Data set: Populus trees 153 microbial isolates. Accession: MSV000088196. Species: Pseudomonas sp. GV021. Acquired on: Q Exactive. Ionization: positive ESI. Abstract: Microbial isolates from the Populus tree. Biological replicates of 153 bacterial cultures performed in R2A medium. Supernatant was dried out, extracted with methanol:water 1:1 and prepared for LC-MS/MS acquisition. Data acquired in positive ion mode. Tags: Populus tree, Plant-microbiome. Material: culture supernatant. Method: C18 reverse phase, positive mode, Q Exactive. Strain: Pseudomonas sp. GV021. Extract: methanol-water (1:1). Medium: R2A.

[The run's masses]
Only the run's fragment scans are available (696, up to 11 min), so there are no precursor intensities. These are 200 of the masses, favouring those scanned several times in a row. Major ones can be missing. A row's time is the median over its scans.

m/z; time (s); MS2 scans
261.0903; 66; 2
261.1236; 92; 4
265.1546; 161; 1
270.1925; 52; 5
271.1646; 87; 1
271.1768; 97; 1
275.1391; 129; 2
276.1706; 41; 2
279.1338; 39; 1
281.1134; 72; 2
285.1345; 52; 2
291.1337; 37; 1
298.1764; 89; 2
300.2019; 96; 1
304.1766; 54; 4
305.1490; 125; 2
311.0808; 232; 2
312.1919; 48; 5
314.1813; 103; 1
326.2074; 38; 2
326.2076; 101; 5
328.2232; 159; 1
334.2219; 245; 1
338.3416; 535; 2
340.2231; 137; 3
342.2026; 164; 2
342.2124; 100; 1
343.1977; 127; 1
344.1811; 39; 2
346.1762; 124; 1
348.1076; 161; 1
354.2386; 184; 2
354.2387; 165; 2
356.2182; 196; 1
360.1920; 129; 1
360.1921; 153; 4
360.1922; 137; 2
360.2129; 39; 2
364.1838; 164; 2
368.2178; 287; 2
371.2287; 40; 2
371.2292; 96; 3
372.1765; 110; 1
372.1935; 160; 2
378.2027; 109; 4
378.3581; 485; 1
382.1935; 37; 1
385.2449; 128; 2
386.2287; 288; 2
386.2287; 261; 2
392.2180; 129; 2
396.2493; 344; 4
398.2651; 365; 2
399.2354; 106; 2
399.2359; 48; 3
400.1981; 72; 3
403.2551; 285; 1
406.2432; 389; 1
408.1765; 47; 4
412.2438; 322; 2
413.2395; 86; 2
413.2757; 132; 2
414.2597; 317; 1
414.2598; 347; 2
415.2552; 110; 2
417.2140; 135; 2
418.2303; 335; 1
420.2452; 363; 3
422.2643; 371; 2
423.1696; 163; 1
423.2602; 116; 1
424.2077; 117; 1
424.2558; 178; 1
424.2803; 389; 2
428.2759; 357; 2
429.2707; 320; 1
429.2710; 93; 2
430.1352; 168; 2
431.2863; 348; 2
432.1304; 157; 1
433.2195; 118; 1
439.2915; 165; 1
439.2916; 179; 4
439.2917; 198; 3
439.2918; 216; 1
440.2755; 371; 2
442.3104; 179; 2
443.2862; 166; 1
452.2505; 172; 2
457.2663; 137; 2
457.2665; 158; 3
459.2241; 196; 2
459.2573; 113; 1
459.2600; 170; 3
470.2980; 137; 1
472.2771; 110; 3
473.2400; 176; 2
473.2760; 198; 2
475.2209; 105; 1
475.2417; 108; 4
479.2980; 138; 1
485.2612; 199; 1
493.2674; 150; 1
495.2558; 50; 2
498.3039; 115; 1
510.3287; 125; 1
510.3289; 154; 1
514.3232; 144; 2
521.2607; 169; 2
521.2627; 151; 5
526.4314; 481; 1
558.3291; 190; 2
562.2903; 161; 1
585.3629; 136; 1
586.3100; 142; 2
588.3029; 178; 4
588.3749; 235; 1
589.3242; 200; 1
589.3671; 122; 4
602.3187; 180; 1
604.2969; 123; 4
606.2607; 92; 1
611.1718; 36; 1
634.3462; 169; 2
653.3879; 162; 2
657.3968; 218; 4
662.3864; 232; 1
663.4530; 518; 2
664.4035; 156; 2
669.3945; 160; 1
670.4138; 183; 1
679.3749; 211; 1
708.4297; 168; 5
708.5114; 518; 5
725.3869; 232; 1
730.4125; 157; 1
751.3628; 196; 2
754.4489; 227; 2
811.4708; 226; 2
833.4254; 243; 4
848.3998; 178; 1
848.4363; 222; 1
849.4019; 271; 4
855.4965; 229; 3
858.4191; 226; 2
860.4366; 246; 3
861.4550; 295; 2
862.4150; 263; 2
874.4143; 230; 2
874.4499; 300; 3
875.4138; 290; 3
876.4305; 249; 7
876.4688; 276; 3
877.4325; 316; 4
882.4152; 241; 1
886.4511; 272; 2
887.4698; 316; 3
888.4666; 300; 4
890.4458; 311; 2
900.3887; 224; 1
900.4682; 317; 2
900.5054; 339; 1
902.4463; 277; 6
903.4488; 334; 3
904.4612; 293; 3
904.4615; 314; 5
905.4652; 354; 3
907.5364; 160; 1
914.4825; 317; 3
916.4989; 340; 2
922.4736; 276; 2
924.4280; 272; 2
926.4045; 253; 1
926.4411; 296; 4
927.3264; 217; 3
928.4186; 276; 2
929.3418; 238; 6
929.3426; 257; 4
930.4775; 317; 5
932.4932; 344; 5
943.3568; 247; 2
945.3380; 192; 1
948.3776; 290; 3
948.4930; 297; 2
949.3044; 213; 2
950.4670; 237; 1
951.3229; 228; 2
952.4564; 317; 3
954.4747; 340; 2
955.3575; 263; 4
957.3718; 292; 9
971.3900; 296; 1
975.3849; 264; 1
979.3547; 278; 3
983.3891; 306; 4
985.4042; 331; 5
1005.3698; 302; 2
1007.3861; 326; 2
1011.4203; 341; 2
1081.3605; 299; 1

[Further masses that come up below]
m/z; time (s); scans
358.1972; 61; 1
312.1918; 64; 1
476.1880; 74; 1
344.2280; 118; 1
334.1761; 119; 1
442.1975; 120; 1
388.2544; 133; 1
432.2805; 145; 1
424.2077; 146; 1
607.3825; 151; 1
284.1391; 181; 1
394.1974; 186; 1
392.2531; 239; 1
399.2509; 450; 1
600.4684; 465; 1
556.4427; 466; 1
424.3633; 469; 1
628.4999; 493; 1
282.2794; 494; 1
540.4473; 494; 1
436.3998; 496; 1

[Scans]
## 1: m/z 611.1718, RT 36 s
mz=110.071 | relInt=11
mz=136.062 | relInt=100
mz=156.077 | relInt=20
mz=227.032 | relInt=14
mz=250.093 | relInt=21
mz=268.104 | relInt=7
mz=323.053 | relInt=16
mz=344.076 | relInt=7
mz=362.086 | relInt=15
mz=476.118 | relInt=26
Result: [M+H]+ of C21H27N10O10P; a weak lead is COCC1OC(n2cnc3c(N)ncnc32)C(OP(=O)(O)OCC2OC(n3cnc4c(N)ncnc43)C(O)C2O)C1O or something close to it. Likely class: Purine nucleotides.
Fragment ions: m/z 156.077 C6H10N3O2+; m/z 136.062 C5H6N5+; m/z 110.071 C5H8N3+

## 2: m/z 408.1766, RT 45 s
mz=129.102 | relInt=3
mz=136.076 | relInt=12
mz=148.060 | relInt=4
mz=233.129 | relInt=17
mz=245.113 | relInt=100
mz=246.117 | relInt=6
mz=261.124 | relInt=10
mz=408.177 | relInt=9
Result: Likely Tyr-Pro-Glu, NC(Cc1ccc(O)cc1)C(=O)N1CCCC1C(=O)NC(CCC(=O)O)C(=O)O or a close isomer (C19H25N3O7, [M+H]+). Likely class: Polypeptides.
Fragment ions: m/z 408.177 precursor; m/z 261.124 C14H17N2O3+; m/z 245.113 C10H17N2O5+; m/z 233.129 C13H17N2O2+; m/z 136.076 C8H10NO+

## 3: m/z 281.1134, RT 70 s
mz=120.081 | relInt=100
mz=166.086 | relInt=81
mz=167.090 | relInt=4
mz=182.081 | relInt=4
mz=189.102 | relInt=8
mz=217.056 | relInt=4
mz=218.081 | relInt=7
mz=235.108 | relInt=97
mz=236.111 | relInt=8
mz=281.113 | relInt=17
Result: Level 3: C13H16N2O5 | [M+H]+ | Asp-Phe or isomer | NC(CC(=O)O)C(=O)NC(Cc1ccccc1)C(=O)O. Belongs to Organic acids and derivatives / Carboxylic acids and derivatives.
Fragment ions: m/z 281.113 precursor; m/z 235.108 C12H15N2O3+ (loss of CH2O2); m/z 166.086 C9H12NO2+; m/z 120.081 C8H10N+

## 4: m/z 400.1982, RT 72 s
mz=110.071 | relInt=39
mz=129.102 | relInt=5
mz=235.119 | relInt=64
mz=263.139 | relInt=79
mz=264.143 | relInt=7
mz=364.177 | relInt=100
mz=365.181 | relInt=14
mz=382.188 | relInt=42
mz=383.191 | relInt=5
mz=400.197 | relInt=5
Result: [M+H]+ of C20H25N5O4; a weak lead is NC(Cc1cnc[nH]1)C(=O)N1CCCC1C(=O)NC(Cc1ccccc1)C(=O)O or something close to it. Likely class: Polypeptides.
Fragment ions: m/z 400.197 precursor; m/z 382.188 C20H24N5O3+ (loss of H2O); m/z 364.177 C20H22N5O2+ (loss of 2 H2O); m/z 263.139 C14H19N2O3+; m/z 235.119 C11H15N4O2+; m/z 129.102 C6H13N2O+; m/z 110.071 C5H8N3+

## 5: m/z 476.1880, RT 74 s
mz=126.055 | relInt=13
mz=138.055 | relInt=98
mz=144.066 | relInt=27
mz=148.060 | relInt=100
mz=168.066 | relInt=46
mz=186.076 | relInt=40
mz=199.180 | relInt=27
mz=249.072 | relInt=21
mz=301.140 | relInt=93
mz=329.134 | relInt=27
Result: C19H29N3O11, [M+H]+: (anNAM)-Ae or an isomer (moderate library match). CC(=O)NC1C2OCC(O2)C(O)C1OC(C)C(=O)NC(C)C(=O)NC(CCC(=O)O)C(=O)O. Class: Organic acids and derivatives / Carboxylic acids and derivatives.
Fragment ions: m/z 329.134 C14H21N2O7+; m/z 301.140 C13H21N2O6+; m/z 186.076 C8H12NO4+; m/z 168.066 C8H10NO3+; m/z 148.060 C5H10NO4+; m/z 144.066 C6H10NO3+; m/z 138.055 C7H8NO2+; m/z 126.055 C6H8NO2+

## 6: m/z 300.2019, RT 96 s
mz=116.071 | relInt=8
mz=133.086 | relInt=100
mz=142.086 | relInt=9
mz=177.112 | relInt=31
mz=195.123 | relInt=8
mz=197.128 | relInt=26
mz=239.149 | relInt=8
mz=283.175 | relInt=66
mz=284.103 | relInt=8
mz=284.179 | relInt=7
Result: Likely Hexaethylene glycol, OCCOCCOCCOCCOCCOCCO or a close isomer (C12H26O7, [M+NH4]+).
Ranked candidates for C12H26O7 [M+NH4]+: Hexaethylene glycol, OCCOCCOCCOCCOCCOCCO 47%; something else 53%
Fragment ions: m/z 283.175 C12H27O7+ (loss of NH3); m/z 239.149 C10H23O6+ (loss of C2H7NO); m/z 195.123 C8H19O5+; m/z 133.086 C6H13O3+

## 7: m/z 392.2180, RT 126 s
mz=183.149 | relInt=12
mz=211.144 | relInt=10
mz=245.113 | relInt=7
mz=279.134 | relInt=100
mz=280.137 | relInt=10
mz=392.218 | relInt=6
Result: [M+H]+ of C20H29N3O5; a weak lead is Ile-Pro-Tyr, CCC(C)C(N)C(=O)N1CCCC1C(=O)NC(Cc1ccc(O)cc1)C(=O)O or something close to it. Likely class: Carboxylic acids and derivatives.
Ranked candidates for C20H29N3O5 [M+H]+: Ile-Pro-Tyr, CCC(C)C(N)C(=O)N1CCCC1C(=O)NC(Cc1ccc(O)cc1)C(=O)O 16%; Leu-Pro-Tyr, CC(C)CC(N)C(=O)N1CCCC1C(=O)NC(Cc1ccc(O)cc1)C(=O)O 11%; something else 73%
Fragment ions: m/z 392.218 precursor; m/z 279.134 C14H19N2O4+; m/z 245.113 C10H17N2O5+; m/z 211.144 C11H19N2O2+; m/z 183.149 C10H19N2O+

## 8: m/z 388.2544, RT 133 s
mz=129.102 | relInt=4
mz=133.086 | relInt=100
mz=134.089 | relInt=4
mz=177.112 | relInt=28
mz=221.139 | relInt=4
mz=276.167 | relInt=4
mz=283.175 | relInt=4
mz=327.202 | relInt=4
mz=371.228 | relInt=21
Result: Octaethylene glycol, OCCOCCOCCOCCOCCOCCOCCOCCO; C16H34O9, [M+NH4]+. No standard was run. Likely class: Organooxygen compounds.
Ranked candidates for C16H34O9 [M+NH4]+: Octaethylene glycol, OCCOCCOCCOCCOCCOCCOCCOCCO 91%; something else 9%
Fragment ions: m/z 371.228 C16H35O9+ (loss of NH3); m/z 327.202 C14H31O8+ (*OCCOCCOCCOCCOCCOCCOCCO); m/z 283.175 C12H27O7+ (*OCCOCCOCCOCCOCCOCCO); m/z 177.112 C8H17O4+ (*CCOCCOCCOCCO); m/z 133.086 C6H13O3+ (*CCOCCOCCO)

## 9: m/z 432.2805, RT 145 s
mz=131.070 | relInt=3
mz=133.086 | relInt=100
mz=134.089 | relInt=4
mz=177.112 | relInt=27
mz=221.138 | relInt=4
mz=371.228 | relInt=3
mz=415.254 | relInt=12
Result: Nonaethylene glycol, OCCOCCOCCOCCOCCOCCOCCOCCOCCO; C18H38O10, [M+NH4]+. No standard was run. Likely class: Organooxygen compounds.
Ranked candidates for C18H38O10 [M+NH4]+: Nonaethylene glycol, OCCOCCOCCOCCOCCOCCOCCOCCOCCO 92%; something else 8%
Fragment ions: m/z 415.254 C18H39O10+ (loss of NH3); m/z 221.138 C10H21O5+ (*CCOCCOCCOCCOCCO); m/z 177.112 C8H17O4+ (*CCOCCOCCOCCO); m/z 133.086 C6H13O3+ (*CCOCCOCCO)

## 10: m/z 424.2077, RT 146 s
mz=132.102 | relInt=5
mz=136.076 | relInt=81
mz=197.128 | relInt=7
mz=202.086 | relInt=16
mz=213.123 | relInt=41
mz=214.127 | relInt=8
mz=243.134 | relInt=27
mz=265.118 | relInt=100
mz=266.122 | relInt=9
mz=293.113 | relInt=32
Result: [M+H]+ of C20H29N3O7; a weak lead is Tyr-Leu-Glu, CC(C)CC(NC(=O)C(N)Cc1ccc(O)cc1)C(=O)NC(CCC(=O)O)C(=O)O or something close to it.
Fragment ions: m/z 293.113 C14H17N2O5+; m/z 265.118 C13H17N2O4+; m/z 243.134 C11H19N2O4+; m/z 213.123 C10H17N2O3+; m/z 202.086 C12H12NO2+; m/z 197.128 C10H17N2O2+; m/z 136.076 C8H10NO+; m/z 132.102 C6H14NO2+

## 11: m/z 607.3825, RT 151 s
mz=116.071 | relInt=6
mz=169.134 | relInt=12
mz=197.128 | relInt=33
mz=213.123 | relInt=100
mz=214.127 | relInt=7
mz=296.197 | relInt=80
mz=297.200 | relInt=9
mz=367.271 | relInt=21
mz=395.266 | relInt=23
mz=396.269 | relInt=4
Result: [M+H]+ of C30H50N6O7; a weak lead is CC(C)C(NC(=O)C1CCCN1)C(=O)NC(C(=O)NC(C(=O)N1CCCC1C(=O)N1CCCC1C(=O)O)C(C)C)C(C)C or something close to it. Likely class: Polypeptides.
Fragment ions: m/z 395.266 C20H35N4O4+; m/z 296.197 C15H26N3O3+; m/z 213.123 C10H17N2O3+; m/z 197.128 C10H17N2O2+; m/z 169.134 C9H17N2O+; m/z 116.071 C5H10NO2+

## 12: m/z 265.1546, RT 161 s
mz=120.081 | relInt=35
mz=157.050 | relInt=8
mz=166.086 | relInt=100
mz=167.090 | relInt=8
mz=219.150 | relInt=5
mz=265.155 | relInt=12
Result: [M+H]+ of C14H20N2O3; a weak lead is 2-(5-aminopentanoylamino)-3-phenylpropanoic acid, NCCCCC(=O)NC(Cc1ccccc1)C(=O)O or something close to it. Likely class: Carboxylic acids and derivatives.
Ranked candidates for C14H20N2O3 [M+H]+: 2-(5-aminopentanoylamino)-3-phenylpropanoic acid, NCCCCC(=O)NC(Cc1ccccc1)C(=O)O 12%; 2-(4-aminopentanoylamino)-3-phenylpropanoic acid, CC(N)CCC(=O)NC(Cc1ccccc1)C(=O)O 11%; 2-[(4-amino-2-methylbutanoyl)amino]-3-phenylpropanoic acid, CC(CCN)C(=O)NC(Cc1ccccc1)C(=O)O 4%; something else 73%
Fragment ions: m/z 265.155 precursor; m/z 219.150 C13H19N2O+ (loss of CH2O2); m/z 166.086 C9H12NO2+ (loss of C5H9NO); m/z 120.081 C8H10N+

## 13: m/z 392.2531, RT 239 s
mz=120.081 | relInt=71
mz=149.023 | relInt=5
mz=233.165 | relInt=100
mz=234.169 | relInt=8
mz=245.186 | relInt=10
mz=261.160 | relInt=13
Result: [M+H]+ of C21H33N3O4; a weak lead is Phe-Leu-Leu, CC(C)CC(NC(=O)C(CC(C)C)NC(=O)C(N)Cc1ccccc1)C(=O)O or something close to it. Likely class: Polypeptides.
Ranked candidates for C21H33N3O4 [M+H]+: Phe-Leu-Leu, CC(C)CC(NC(=O)C(CC(C)C)NC(=O)C(N)Cc1ccccc1)C(=O)O 34%; Phe-Leu-Ile, CCC(C)C(NC(=O)C(CC(C)C)NC(=O)C(N)Cc1ccccc1)C(=O)O 14%; Phe-Ile-Leu, CCC(C)C(NC(=O)C(N)Cc1ccccc1)C(=O)NC(CC(C)C)C(=O)O 8%; Phe-Ile-Ile, CCC(C)C(NC(=O)C(NC(=O)C(N)Cc1ccccc1)C(C)CC)C(=O)O 5%; something else 39%
Fragment ions: m/z 261.160 C15H21N2O2+; m/z 245.186 C12H25N2O3+; m/z 233.165 C14H21N2O+; m/z 149.023 C8H5O3+; m/z 120.081 C8H10N+

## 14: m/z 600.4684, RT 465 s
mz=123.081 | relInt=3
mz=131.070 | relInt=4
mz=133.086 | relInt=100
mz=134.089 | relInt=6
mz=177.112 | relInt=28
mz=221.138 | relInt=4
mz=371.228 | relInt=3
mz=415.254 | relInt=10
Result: Likely Polidocanol, CCCCCCCCCCCCOCCOCCOCCOCCOCCOCCOCCOCCOCCO or a close isomer (C30H62O10, [M+NH4]+). Likely class: Organooxygen compounds.
Fragment ions: m/z 415.254 C18H39O10+; m/z 221.138 C10H21O5+; m/z 177.112 C8H17O4+; m/z 133.086 C6H13O3+; m/z 131.070 C6H11O3+

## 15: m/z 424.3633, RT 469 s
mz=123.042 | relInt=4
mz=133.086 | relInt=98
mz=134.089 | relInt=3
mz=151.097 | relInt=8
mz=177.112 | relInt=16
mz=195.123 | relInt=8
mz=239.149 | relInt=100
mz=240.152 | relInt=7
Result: Likely Laureth-5, CCCCCCCCCCCCOCCOCCOCCOCCOCCO or a close isomer (C22H46O6, [M+NH4]+). Likely class: Organooxygen compounds.
Ranked candidates for C22H46O6 [M+NH4]+: Laureth-5, CCCCCCCCCCCCOCCOCCOCCOCCOCCO 44%; CCCCCCCCCCC(C)OCCOCCOCCOCCOCCO 17%; CCCCCCCCCC(CC)OCCOCCOCCOCCOCCO 4%; CCCCCCCC(CCCC)OCCOCCOCCOCCOCCO 3%; something else 32%
Fragment ions: m/z 239.149 C10H23O6+; m/z 195.123 C8H19O5+; m/z 151.097 C6H15O4+

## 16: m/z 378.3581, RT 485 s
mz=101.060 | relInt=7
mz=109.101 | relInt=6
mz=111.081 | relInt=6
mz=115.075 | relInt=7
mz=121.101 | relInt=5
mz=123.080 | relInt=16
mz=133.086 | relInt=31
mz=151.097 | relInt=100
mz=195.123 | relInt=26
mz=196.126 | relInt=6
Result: [M+NH4]+ of C21H44O4; a weak lead is 2-[2-(2-pentadecoxyethoxy)ethoxy]ethanol, CCCCCCCCCCCCCCCOCCOCCOCCO or something close to it.
Fragment ions: m/z 151.097 C6H15O4+; m/z 123.080 C8H11O+; m/z 121.101 C9H13+; m/z 115.075 C6H11O2+; m/z 111.081 C7H11O+; m/z 109.101 C8H13+; m/z 101.060 C5H9O2+

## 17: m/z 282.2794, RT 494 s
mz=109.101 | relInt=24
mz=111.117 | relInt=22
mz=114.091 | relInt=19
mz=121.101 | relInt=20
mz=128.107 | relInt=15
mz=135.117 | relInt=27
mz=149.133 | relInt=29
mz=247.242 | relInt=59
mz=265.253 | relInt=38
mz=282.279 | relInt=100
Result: Tentatively the lipid FA 18:1 amide (C18H35NO, [M+H]+).
Fragment ions: m/z 282.279 precursor; m/z 265.253 C18H33O+ (loss of NH3); m/z 247.242 C18H31+ (loss of H2O + NH3); m/z 149.133 C11H17+; m/z 135.117 C10H15+; m/z 128.107 C7H14NO+; m/z 121.101 C9H13+; m/z 114.091 C6H12NO+; m/z 111.117 C8H15+; m/z 109.101 C8H13+

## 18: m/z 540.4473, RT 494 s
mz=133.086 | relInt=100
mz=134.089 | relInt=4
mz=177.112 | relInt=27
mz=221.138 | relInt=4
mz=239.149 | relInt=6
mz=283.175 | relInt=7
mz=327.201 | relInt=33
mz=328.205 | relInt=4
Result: [M+NH4]+ of C28H58O8; a weak lead is CCCCCCCCCCCCCCOCCOCCOCCOCCOCCOCCOCCO or something close to it. Likely class: Organooxygen compounds.
Fragment ions: m/z 327.201 C14H31O8+; m/z 283.175 C12H27O7+; m/z 239.149 C10H23O6+

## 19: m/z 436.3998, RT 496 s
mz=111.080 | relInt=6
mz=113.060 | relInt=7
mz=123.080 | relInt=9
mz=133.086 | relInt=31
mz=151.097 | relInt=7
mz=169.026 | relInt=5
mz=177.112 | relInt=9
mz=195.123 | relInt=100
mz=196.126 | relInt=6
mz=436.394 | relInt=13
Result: [M+NH4]+ of C24H50O5; a weak lead is 2-[2-[2-(2-hexadecoxyethoxy)ethoxy]ethoxy]ethanol, CCCCCCCCCCCCCCCCOCCOCCOCCOCCO or something close to it. Likely class: Organooxygen compounds.
Fragment ions: m/z 195.123 C8H19O5+; m/z 151.097 C6H15O4+; m/z 123.080 C8H11O+; m/z 113.060 C6H9O2+; m/z 111.080 C7H11O+

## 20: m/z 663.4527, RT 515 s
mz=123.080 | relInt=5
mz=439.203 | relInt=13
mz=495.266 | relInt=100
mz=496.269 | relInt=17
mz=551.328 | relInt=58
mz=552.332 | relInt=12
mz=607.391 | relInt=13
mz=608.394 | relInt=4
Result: Neutral formula C42H63O4P ([M+H]+); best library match Tris(2,4-di-tert-butylphenyl)phosphate, SMILES CC(C)(C)c1ccc(OP(=O)(Oc2ccc(C(C)(C)C)cc2C(C)(C)C)Oc2ccc(C(C)(C)C)cc2C(C)(C)C)c(C(C)(C)C)c1. No standard was run, so an isomer is possible. Class: Organic phosphoric acids and derivatives.
Fragment ions: m/z 607.391 C38H56O4P+ (loss of C4H8); m/z 551.328 C34H48O4P+; m/z 495.266 C30H40O4P+; m/z 439.203 C26H32O4P+

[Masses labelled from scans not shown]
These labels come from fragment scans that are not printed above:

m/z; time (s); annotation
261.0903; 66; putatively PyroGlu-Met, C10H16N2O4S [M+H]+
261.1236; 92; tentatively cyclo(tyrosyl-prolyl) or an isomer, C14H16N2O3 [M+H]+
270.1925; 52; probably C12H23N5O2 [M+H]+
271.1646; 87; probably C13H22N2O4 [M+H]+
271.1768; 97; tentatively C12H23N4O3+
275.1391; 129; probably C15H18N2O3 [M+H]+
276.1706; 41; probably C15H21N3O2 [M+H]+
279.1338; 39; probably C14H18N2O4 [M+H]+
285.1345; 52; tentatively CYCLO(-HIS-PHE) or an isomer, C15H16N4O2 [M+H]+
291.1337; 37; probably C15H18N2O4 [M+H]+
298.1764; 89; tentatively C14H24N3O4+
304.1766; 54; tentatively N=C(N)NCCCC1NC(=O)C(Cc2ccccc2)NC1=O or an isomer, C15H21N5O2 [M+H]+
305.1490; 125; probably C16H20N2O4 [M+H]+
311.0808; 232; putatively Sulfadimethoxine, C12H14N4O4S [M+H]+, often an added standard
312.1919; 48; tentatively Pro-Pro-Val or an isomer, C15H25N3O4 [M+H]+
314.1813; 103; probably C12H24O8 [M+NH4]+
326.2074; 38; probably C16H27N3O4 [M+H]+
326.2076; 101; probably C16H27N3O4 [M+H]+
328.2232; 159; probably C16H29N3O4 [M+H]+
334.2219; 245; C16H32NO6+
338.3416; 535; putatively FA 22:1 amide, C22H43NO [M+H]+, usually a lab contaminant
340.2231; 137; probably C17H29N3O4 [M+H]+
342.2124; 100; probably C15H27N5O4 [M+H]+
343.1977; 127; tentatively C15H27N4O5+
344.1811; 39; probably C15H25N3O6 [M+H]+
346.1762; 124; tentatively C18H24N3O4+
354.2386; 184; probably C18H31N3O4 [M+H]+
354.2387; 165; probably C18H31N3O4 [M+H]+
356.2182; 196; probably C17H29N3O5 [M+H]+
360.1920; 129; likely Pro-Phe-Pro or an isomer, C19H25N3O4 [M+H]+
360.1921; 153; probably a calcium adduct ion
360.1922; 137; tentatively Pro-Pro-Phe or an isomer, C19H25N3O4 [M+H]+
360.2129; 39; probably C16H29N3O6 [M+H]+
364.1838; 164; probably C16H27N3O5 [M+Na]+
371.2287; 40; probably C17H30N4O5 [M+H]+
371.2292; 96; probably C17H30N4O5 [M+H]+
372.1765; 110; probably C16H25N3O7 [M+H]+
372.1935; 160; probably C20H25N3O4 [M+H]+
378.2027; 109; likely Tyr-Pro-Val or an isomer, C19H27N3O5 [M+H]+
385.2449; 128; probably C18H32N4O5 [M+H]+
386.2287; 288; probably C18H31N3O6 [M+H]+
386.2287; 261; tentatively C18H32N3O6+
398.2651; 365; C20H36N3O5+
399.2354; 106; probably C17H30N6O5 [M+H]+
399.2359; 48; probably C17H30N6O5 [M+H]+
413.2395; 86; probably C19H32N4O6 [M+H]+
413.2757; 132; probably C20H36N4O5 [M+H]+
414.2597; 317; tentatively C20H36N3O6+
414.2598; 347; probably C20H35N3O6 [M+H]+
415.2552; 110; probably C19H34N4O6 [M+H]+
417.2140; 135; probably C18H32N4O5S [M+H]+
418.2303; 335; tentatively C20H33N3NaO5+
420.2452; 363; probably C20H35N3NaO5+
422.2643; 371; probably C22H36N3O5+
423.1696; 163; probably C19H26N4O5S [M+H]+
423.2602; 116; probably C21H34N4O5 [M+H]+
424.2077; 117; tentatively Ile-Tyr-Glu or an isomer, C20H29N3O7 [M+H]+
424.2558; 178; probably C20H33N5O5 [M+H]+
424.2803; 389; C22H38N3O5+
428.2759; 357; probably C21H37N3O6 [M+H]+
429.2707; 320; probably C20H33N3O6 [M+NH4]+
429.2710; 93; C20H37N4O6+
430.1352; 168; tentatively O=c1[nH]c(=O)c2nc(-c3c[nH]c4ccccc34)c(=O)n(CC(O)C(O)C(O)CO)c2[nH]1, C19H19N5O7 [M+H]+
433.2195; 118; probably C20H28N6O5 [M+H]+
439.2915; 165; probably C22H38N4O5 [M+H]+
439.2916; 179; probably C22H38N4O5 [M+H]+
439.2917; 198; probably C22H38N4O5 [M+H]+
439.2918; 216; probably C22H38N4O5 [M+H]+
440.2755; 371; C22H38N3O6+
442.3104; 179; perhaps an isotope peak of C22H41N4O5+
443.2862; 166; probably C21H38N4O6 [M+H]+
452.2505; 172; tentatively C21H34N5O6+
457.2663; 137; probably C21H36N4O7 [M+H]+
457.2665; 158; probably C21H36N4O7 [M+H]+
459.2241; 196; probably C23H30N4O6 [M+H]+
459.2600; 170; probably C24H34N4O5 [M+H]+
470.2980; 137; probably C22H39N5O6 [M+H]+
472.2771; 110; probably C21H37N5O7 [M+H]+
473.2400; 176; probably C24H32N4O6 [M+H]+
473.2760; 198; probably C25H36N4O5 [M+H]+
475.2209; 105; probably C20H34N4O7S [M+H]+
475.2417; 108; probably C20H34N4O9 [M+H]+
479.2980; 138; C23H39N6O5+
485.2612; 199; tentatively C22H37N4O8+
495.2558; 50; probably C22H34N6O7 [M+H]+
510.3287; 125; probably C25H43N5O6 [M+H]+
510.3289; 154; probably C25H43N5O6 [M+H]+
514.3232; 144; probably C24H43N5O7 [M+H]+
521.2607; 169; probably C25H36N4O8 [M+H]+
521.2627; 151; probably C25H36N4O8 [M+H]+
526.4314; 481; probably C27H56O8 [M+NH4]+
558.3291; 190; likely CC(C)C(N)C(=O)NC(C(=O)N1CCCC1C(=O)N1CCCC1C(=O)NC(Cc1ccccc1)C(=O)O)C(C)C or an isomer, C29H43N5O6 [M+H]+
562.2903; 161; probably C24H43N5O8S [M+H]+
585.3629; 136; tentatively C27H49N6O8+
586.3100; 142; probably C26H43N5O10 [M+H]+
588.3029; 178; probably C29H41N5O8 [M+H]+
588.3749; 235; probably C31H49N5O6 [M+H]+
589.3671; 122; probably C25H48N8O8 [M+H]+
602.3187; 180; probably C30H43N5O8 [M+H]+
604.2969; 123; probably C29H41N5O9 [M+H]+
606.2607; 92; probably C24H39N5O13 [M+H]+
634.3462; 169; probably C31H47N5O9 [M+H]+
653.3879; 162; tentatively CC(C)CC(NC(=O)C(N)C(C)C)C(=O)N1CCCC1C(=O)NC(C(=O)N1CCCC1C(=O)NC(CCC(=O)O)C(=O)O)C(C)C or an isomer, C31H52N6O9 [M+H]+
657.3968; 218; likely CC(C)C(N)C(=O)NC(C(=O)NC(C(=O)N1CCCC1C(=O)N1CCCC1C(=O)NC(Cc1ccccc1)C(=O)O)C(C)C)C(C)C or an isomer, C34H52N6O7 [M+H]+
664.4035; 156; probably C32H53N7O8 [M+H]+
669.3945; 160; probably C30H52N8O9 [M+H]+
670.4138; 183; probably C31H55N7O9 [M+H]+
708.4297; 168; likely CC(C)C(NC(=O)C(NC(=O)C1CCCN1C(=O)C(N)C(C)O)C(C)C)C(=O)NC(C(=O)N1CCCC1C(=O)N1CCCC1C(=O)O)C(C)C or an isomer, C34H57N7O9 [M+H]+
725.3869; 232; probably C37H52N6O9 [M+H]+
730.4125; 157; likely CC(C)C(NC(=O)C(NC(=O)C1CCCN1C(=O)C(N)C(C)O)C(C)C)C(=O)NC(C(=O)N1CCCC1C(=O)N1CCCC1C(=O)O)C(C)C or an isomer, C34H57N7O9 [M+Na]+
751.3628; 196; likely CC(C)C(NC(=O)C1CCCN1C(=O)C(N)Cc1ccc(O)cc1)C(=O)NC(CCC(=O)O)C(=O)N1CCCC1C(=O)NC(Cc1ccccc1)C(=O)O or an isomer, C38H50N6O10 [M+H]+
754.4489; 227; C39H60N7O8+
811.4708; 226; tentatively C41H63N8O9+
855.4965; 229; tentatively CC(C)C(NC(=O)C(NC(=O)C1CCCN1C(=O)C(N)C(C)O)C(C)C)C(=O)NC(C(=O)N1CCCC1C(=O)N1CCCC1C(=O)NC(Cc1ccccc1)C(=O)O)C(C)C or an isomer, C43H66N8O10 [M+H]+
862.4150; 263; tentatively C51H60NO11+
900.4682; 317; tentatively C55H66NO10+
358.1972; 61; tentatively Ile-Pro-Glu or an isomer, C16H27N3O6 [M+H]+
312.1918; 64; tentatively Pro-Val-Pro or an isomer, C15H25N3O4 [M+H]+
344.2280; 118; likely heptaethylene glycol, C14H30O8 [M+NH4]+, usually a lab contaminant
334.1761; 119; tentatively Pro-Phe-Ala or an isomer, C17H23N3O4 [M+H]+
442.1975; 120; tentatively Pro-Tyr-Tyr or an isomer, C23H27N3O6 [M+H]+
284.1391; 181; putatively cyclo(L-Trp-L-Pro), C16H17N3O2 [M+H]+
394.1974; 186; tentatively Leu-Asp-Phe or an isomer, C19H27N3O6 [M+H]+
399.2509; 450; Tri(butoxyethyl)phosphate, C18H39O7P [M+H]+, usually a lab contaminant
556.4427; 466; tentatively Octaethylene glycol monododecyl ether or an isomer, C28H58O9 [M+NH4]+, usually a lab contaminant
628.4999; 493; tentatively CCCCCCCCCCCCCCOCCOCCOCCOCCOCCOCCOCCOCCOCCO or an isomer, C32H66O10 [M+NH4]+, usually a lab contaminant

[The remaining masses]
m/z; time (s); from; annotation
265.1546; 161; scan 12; tentatively 2-(5-aminopentanoylamino)-3-phenylpropanoic acid or an isomer, C14H20N2O3 [M+H]+
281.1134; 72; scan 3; tentatively Asp-Phe or an isomer, C13H16N2O5 [M+H]+
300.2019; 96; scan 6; likely Hexaethylene glycol or an isomer, C12H26O7 [M+NH4]+, usually a lab contaminant
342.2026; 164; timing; probably [M+H]+ of the molecule that gives 364.1838 (C16H27N3O5)
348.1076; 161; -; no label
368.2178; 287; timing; probably [M+H-H2O]+ of the molecule that gives 386.2287 (C18H31N3O6)
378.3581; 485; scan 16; tentatively 2-[2-(2-pentadecoxyethoxy)ethoxy]ethanol or an isomer, C21H44O4 [M+NH4]+, usually a lab contaminant
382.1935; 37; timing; probably [M+Na]+ of the molecule that gives 360.2129 (C16H29N3O6)
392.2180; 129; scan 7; tentatively Ile-Pro-Tyr or an isomer, C20H29N3O5 [M+H]+
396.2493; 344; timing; probably [M+H-H2O]+ of the molecule that gives 414.2598 (C20H35N3O6)
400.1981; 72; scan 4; tentatively NC(Cc1cnc[nH]1)C(=O)N1CCCC1C(=O)NC(Cc1ccccc1)C(=O)O or an isomer, C20H25N5O4 [M+H]+
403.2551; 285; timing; probably [M+NH4]+ of the molecule that gives 386.2287 (C18H31N3O6)
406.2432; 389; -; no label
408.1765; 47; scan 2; likely Tyr-Pro-Glu or an isomer, C19H25N3O7 [M+H]+
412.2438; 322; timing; probably [M+H]+ of the molecule that gives 429.2707 (C20H33N3O6)
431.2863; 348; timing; probably [M+NH4]+ of the molecule that gives 414.2598 (C20H35N3O6)
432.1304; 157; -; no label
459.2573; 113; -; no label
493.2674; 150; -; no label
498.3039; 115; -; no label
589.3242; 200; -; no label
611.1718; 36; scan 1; tentatively COCC1OC(n2cnc3c(N)ncnc32)C(OP(=O)(O)OCC2OC(n3cnc4c(N)ncnc43)C(O)C2O)C1O or an isomer, C21H27N10O10P [M+H]+
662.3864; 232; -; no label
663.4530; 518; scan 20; putatively Tris(2,4-di-tert-butylphenyl)phosphate, C42H63O4P [M+H]+, usually a lab contaminant
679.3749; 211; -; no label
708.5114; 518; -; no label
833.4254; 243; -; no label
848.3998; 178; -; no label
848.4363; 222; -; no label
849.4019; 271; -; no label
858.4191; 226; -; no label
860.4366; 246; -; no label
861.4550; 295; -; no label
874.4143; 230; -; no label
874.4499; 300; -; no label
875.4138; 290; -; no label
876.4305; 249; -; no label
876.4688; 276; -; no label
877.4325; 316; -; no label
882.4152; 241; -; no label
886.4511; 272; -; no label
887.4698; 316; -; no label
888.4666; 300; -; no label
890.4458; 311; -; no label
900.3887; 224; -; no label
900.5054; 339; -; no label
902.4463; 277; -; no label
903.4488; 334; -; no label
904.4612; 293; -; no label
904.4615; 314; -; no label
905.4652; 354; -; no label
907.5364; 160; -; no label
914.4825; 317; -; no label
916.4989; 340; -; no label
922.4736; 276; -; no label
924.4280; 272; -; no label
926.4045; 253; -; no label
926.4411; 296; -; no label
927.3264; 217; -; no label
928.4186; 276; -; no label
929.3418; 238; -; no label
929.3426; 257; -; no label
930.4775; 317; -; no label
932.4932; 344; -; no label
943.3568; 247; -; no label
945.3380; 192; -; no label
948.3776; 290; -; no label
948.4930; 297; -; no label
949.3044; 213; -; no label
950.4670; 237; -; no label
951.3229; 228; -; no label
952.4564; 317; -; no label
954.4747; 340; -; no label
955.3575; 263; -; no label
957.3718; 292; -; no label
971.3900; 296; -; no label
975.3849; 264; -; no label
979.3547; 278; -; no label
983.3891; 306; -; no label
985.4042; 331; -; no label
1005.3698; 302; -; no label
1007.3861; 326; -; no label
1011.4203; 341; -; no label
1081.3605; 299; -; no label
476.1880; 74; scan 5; tentatively (anNAM)-Ae or an isomer, C19H29N3O11 [M+H]+
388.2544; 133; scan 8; Octaethylene glycol, C16H34O9 [M+NH4]+, usually a lab contaminant
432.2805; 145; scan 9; Nonaethylene glycol, C18H38O10 [M+NH4]+, usually a lab contaminant
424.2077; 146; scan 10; tentatively Tyr-Leu-Glu or an isomer, C20H29N3O7 [M+H]+
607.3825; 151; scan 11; tentatively CC(C)C(NC(=O)C1CCCN1)C(=O)NC(C(=O)NC(C(=O)N1CCCC1C(=O)N1CCCC1C(=O)O)C(C)C)C(C)C or an isomer, C30H50N6O7 [M+H]+
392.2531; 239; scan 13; tentatively Phe-Leu-Leu or an isomer, C21H33N3O4 [M+H]+
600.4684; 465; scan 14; likely Polidocanol or an isomer, C30H62O10 [M+NH4]+, usually a lab contaminant
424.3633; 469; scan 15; likely Laureth-5 or an isomer, C22H46O6 [M+NH4]+, usually a lab contaminant
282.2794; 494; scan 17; tentatively FA 18:1 amide, C18H35NO [M+H]+, usually a lab contaminant
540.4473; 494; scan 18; tentatively CCCCCCCCCCCCCCOCCOCCOCCOCCOCCOCCOCCO or an isomer, C28H58O8 [M+NH4]+, usually a lab contaminant
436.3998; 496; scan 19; tentatively 2-[2-[2-(2-hexadecoxyethoxy)ethoxy]ethoxy]ethanol or an isomer, C24H50O5 [M+NH4]+, usually a lab contaminant

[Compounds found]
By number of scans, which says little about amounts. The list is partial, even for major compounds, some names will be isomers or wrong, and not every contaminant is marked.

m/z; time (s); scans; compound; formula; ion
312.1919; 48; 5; tentatively Pro-Pro-Val or an isomer; C15H25N3O4; [M+H]+
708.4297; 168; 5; likely CC(C)C(NC(=O)C(NC(=O)C1CCCN1C(=O)C(N)C(C)O)C(C)C)C(=O)NC(C(=O)N1CCCC1C(=O)N1CCCC1C(=O)O)C(C)C or an isomer; C34H57N7O9; [M+H]+
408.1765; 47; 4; likely Tyr-Pro-Glu or an isomer; C19H25N3O7; [M+H]+
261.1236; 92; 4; tentatively cyclo(tyrosyl-prolyl) or an isomer; C14H16N2O3; [M+H]+
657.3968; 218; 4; likely CC(C)C(N)C(=O)NC(C(=O)NC(C(=O)N1CCCC1C(=O)N1CCCC1C(=O)NC(Cc1ccccc1)C(=O)O)C(C)C)C(C)C or an isomer; C34H52N6O7; [M+H]+
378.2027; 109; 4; likely Tyr-Pro-Val or an isomer; C19H27N3O5; [M+H]+
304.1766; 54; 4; tentatively N=C(N)NCCCC1NC(=O)C(Cc2ccccc2)NC1=O or an isomer; C15H21N5O2; [M+H]+
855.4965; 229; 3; tentatively CC(C)C(NC(=O)C(NC(=O)C1CCCN1C(=O)C(N)C(C)O)C(C)C)C(=O)NC(C(=O)N1CCCC1C(=O)N1CCCC1C(=O)NC(Cc1ccccc1)C(=O)O)C(C)C or an isomer; C43H66N8O10; [M+H]+
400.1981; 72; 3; tentatively NC(Cc1cnc[nH]1)C(=O)N1CCCC1C(=O)NC(Cc1ccccc1)C(=O)O or an isomer; C20H25N5O4; [M+H]+
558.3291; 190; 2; likely CC(C)C(N)C(=O)NC(C(=O)N1CCCC1C(=O)N1CCCC1C(=O)NC(Cc1ccccc1)C(=O)O)C(C)C or an isomer; C29H43N5O6; [M+H]+
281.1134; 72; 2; tentatively Asp-Phe or an isomer; C13H16N2O5; [M+H]+
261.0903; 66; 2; putatively PyroGlu-Met; C10H16N2O4S; [M+H]+
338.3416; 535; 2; putatively FA 22:1 amide, usually a lab contaminant; C22H43NO; [M+H]+
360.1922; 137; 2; tentatively Pro-Pro-Phe or an isomer; C19H25N3O4; [M+H]+
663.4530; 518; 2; putatively Tris(2,4-di-tert-butylphenyl)phosphate, usually a lab contaminant; C42H63O4P; [M+H]+
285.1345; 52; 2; tentatively CYCLO(-HIS-PHE) or an isomer; C15H16N4O2; [M+H]+
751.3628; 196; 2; likely CC(C)C(NC(=O)C1CCCN1C(=O)C(N)Cc1ccc(O)cc1)C(=O)NC(CCC(=O)O)C(=O)N1CCCC1C(=O)NC(Cc1ccccc1)C(=O)O or an isomer; C38H50N6O10; [M+H]+
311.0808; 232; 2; putatively Sulfadimethoxine, often an added standard; C12H14N4O4S; [M+H]+
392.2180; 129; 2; tentatively Ile-Pro-Tyr or an isomer; C20H29N3O5; [M+H]+
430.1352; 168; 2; tentatively O=c1[nH]c(=O)c2nc(-c3c[nH]c4ccccc34)c(=O)n(CC(O)C(O)C(O)CO)c2[nH]1; C19H19N5O7; [M+H]+
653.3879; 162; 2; tentatively CC(C)CC(NC(=O)C(N)C(C)C)C(=O)N1CCCC1C(=O)NC(C(=O)N1CCCC1C(=O)NC(CCC(=O)O)C(=O)O)C(C)C or an isomer; C31H52N6O9; [M+H]+
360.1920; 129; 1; likely Pro-Phe-Pro or an isomer; C19H25N3O4; [M+H]+
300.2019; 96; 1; likely Hexaethylene glycol or an isomer, usually a lab contaminant; C12H26O7; [M+NH4]+
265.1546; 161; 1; tentatively 2-(5-aminopentanoylamino)-3-phenylpropanoic acid or an isomer; C14H20N2O3; [M+H]+
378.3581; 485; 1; tentatively 2-[2-(2-pentadecoxyethoxy)ethoxy]ethanol or an isomer, usually a lab contaminant; C21H44O4; [M+NH4]+
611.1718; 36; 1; tentatively COCC1OC(n2cnc3c(N)ncnc32)C(OP(=O)(O)OCC2OC(n3cnc4c(N)ncnc43)C(O)C2O)C1O or an isomer; C21H27N10O10P; [M+H]+
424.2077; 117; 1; tentatively Ile-Tyr-Glu or an isomer; C20H29N3O7; [M+H]+
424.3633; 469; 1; likely Laureth-5 or an isomer, usually a lab contaminant; C22H46O6; [M+NH4]+
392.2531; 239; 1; tentatively Phe-Leu-Leu or an isomer; C21H33N3O4; [M+H]+
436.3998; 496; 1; tentatively 2-[2-[2-(2-hexadecoxyethoxy)ethoxy]ethoxy]ethanol or an isomer, usually a lab contaminant; C24H50O5; [M+NH4]+
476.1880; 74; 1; tentatively (anNAM)-Ae or an isomer; C19H29N3O11; [M+H]+
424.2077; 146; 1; tentatively Tyr-Leu-Glu or an isomer; C20H29N3O7; [M+H]+
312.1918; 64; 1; tentatively Pro-Val-Pro or an isomer; C15H25N3O4; [M+H]+
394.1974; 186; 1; tentatively Leu-Asp-Phe or an isomer; C19H27N3O6; [M+H]+
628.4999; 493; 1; tentatively CCCCCCCCCCCCCCOCCOCCOCCOCCOCCOCCOCCOCCOCCO or an isomer, usually a lab contaminant; C32H66O10; [M+NH4]+
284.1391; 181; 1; putatively cyclo(L-Trp-L-Pro); C16H17N3O2; [M+H]+
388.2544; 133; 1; Octaethylene glycol, usually a lab contaminant; C16H34O9; [M+NH4]+
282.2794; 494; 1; tentatively FA 18:1 amide, usually a lab contaminant; C18H35NO; [M+H]+
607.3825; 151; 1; tentatively CC(C)C(NC(=O)C1CCCN1)C(=O)NC(C(=O)NC(C(=O)N1CCCC1C(=O)N1CCCC1C(=O)O)C(C)C)C(C)C or an isomer; C30H50N6O7; [M+H]+
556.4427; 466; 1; tentatively Octaethylene glycol monododecyl ether or an isomer, usually a lab contaminant; C28H58O9; [M+NH4]+
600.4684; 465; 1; likely Polidocanol or an isomer, usually a lab contaminant; C30H62O10; [M+NH4]+
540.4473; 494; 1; tentatively CCCCCCCCCCCCCCOCCOCCOCCOCCOCCOCCOCCO or an isomer, usually a lab contaminant; C28H58O8; [M+NH4]+
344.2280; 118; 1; likely heptaethylene glycol, usually a lab contaminant; C14H30O8; [M+NH4]+
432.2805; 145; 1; Nonaethylene glycol, usually a lab contaminant; C18H38O10; [M+NH4]+
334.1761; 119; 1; tentatively Pro-Phe-Ala or an isomer; C17H23N3O4; [M+H]+
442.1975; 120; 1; tentatively Pro-Tyr-Tyr or an isomer; C23H27N3O6; [M+H]+
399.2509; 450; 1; Tri(butoxyethyl)phosphate, usually a lab contaminant; C18H39O7P; [M+H]+
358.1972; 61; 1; tentatively Ile-Pro-Glu or an isomer; C16H27N3O6; [M+H]+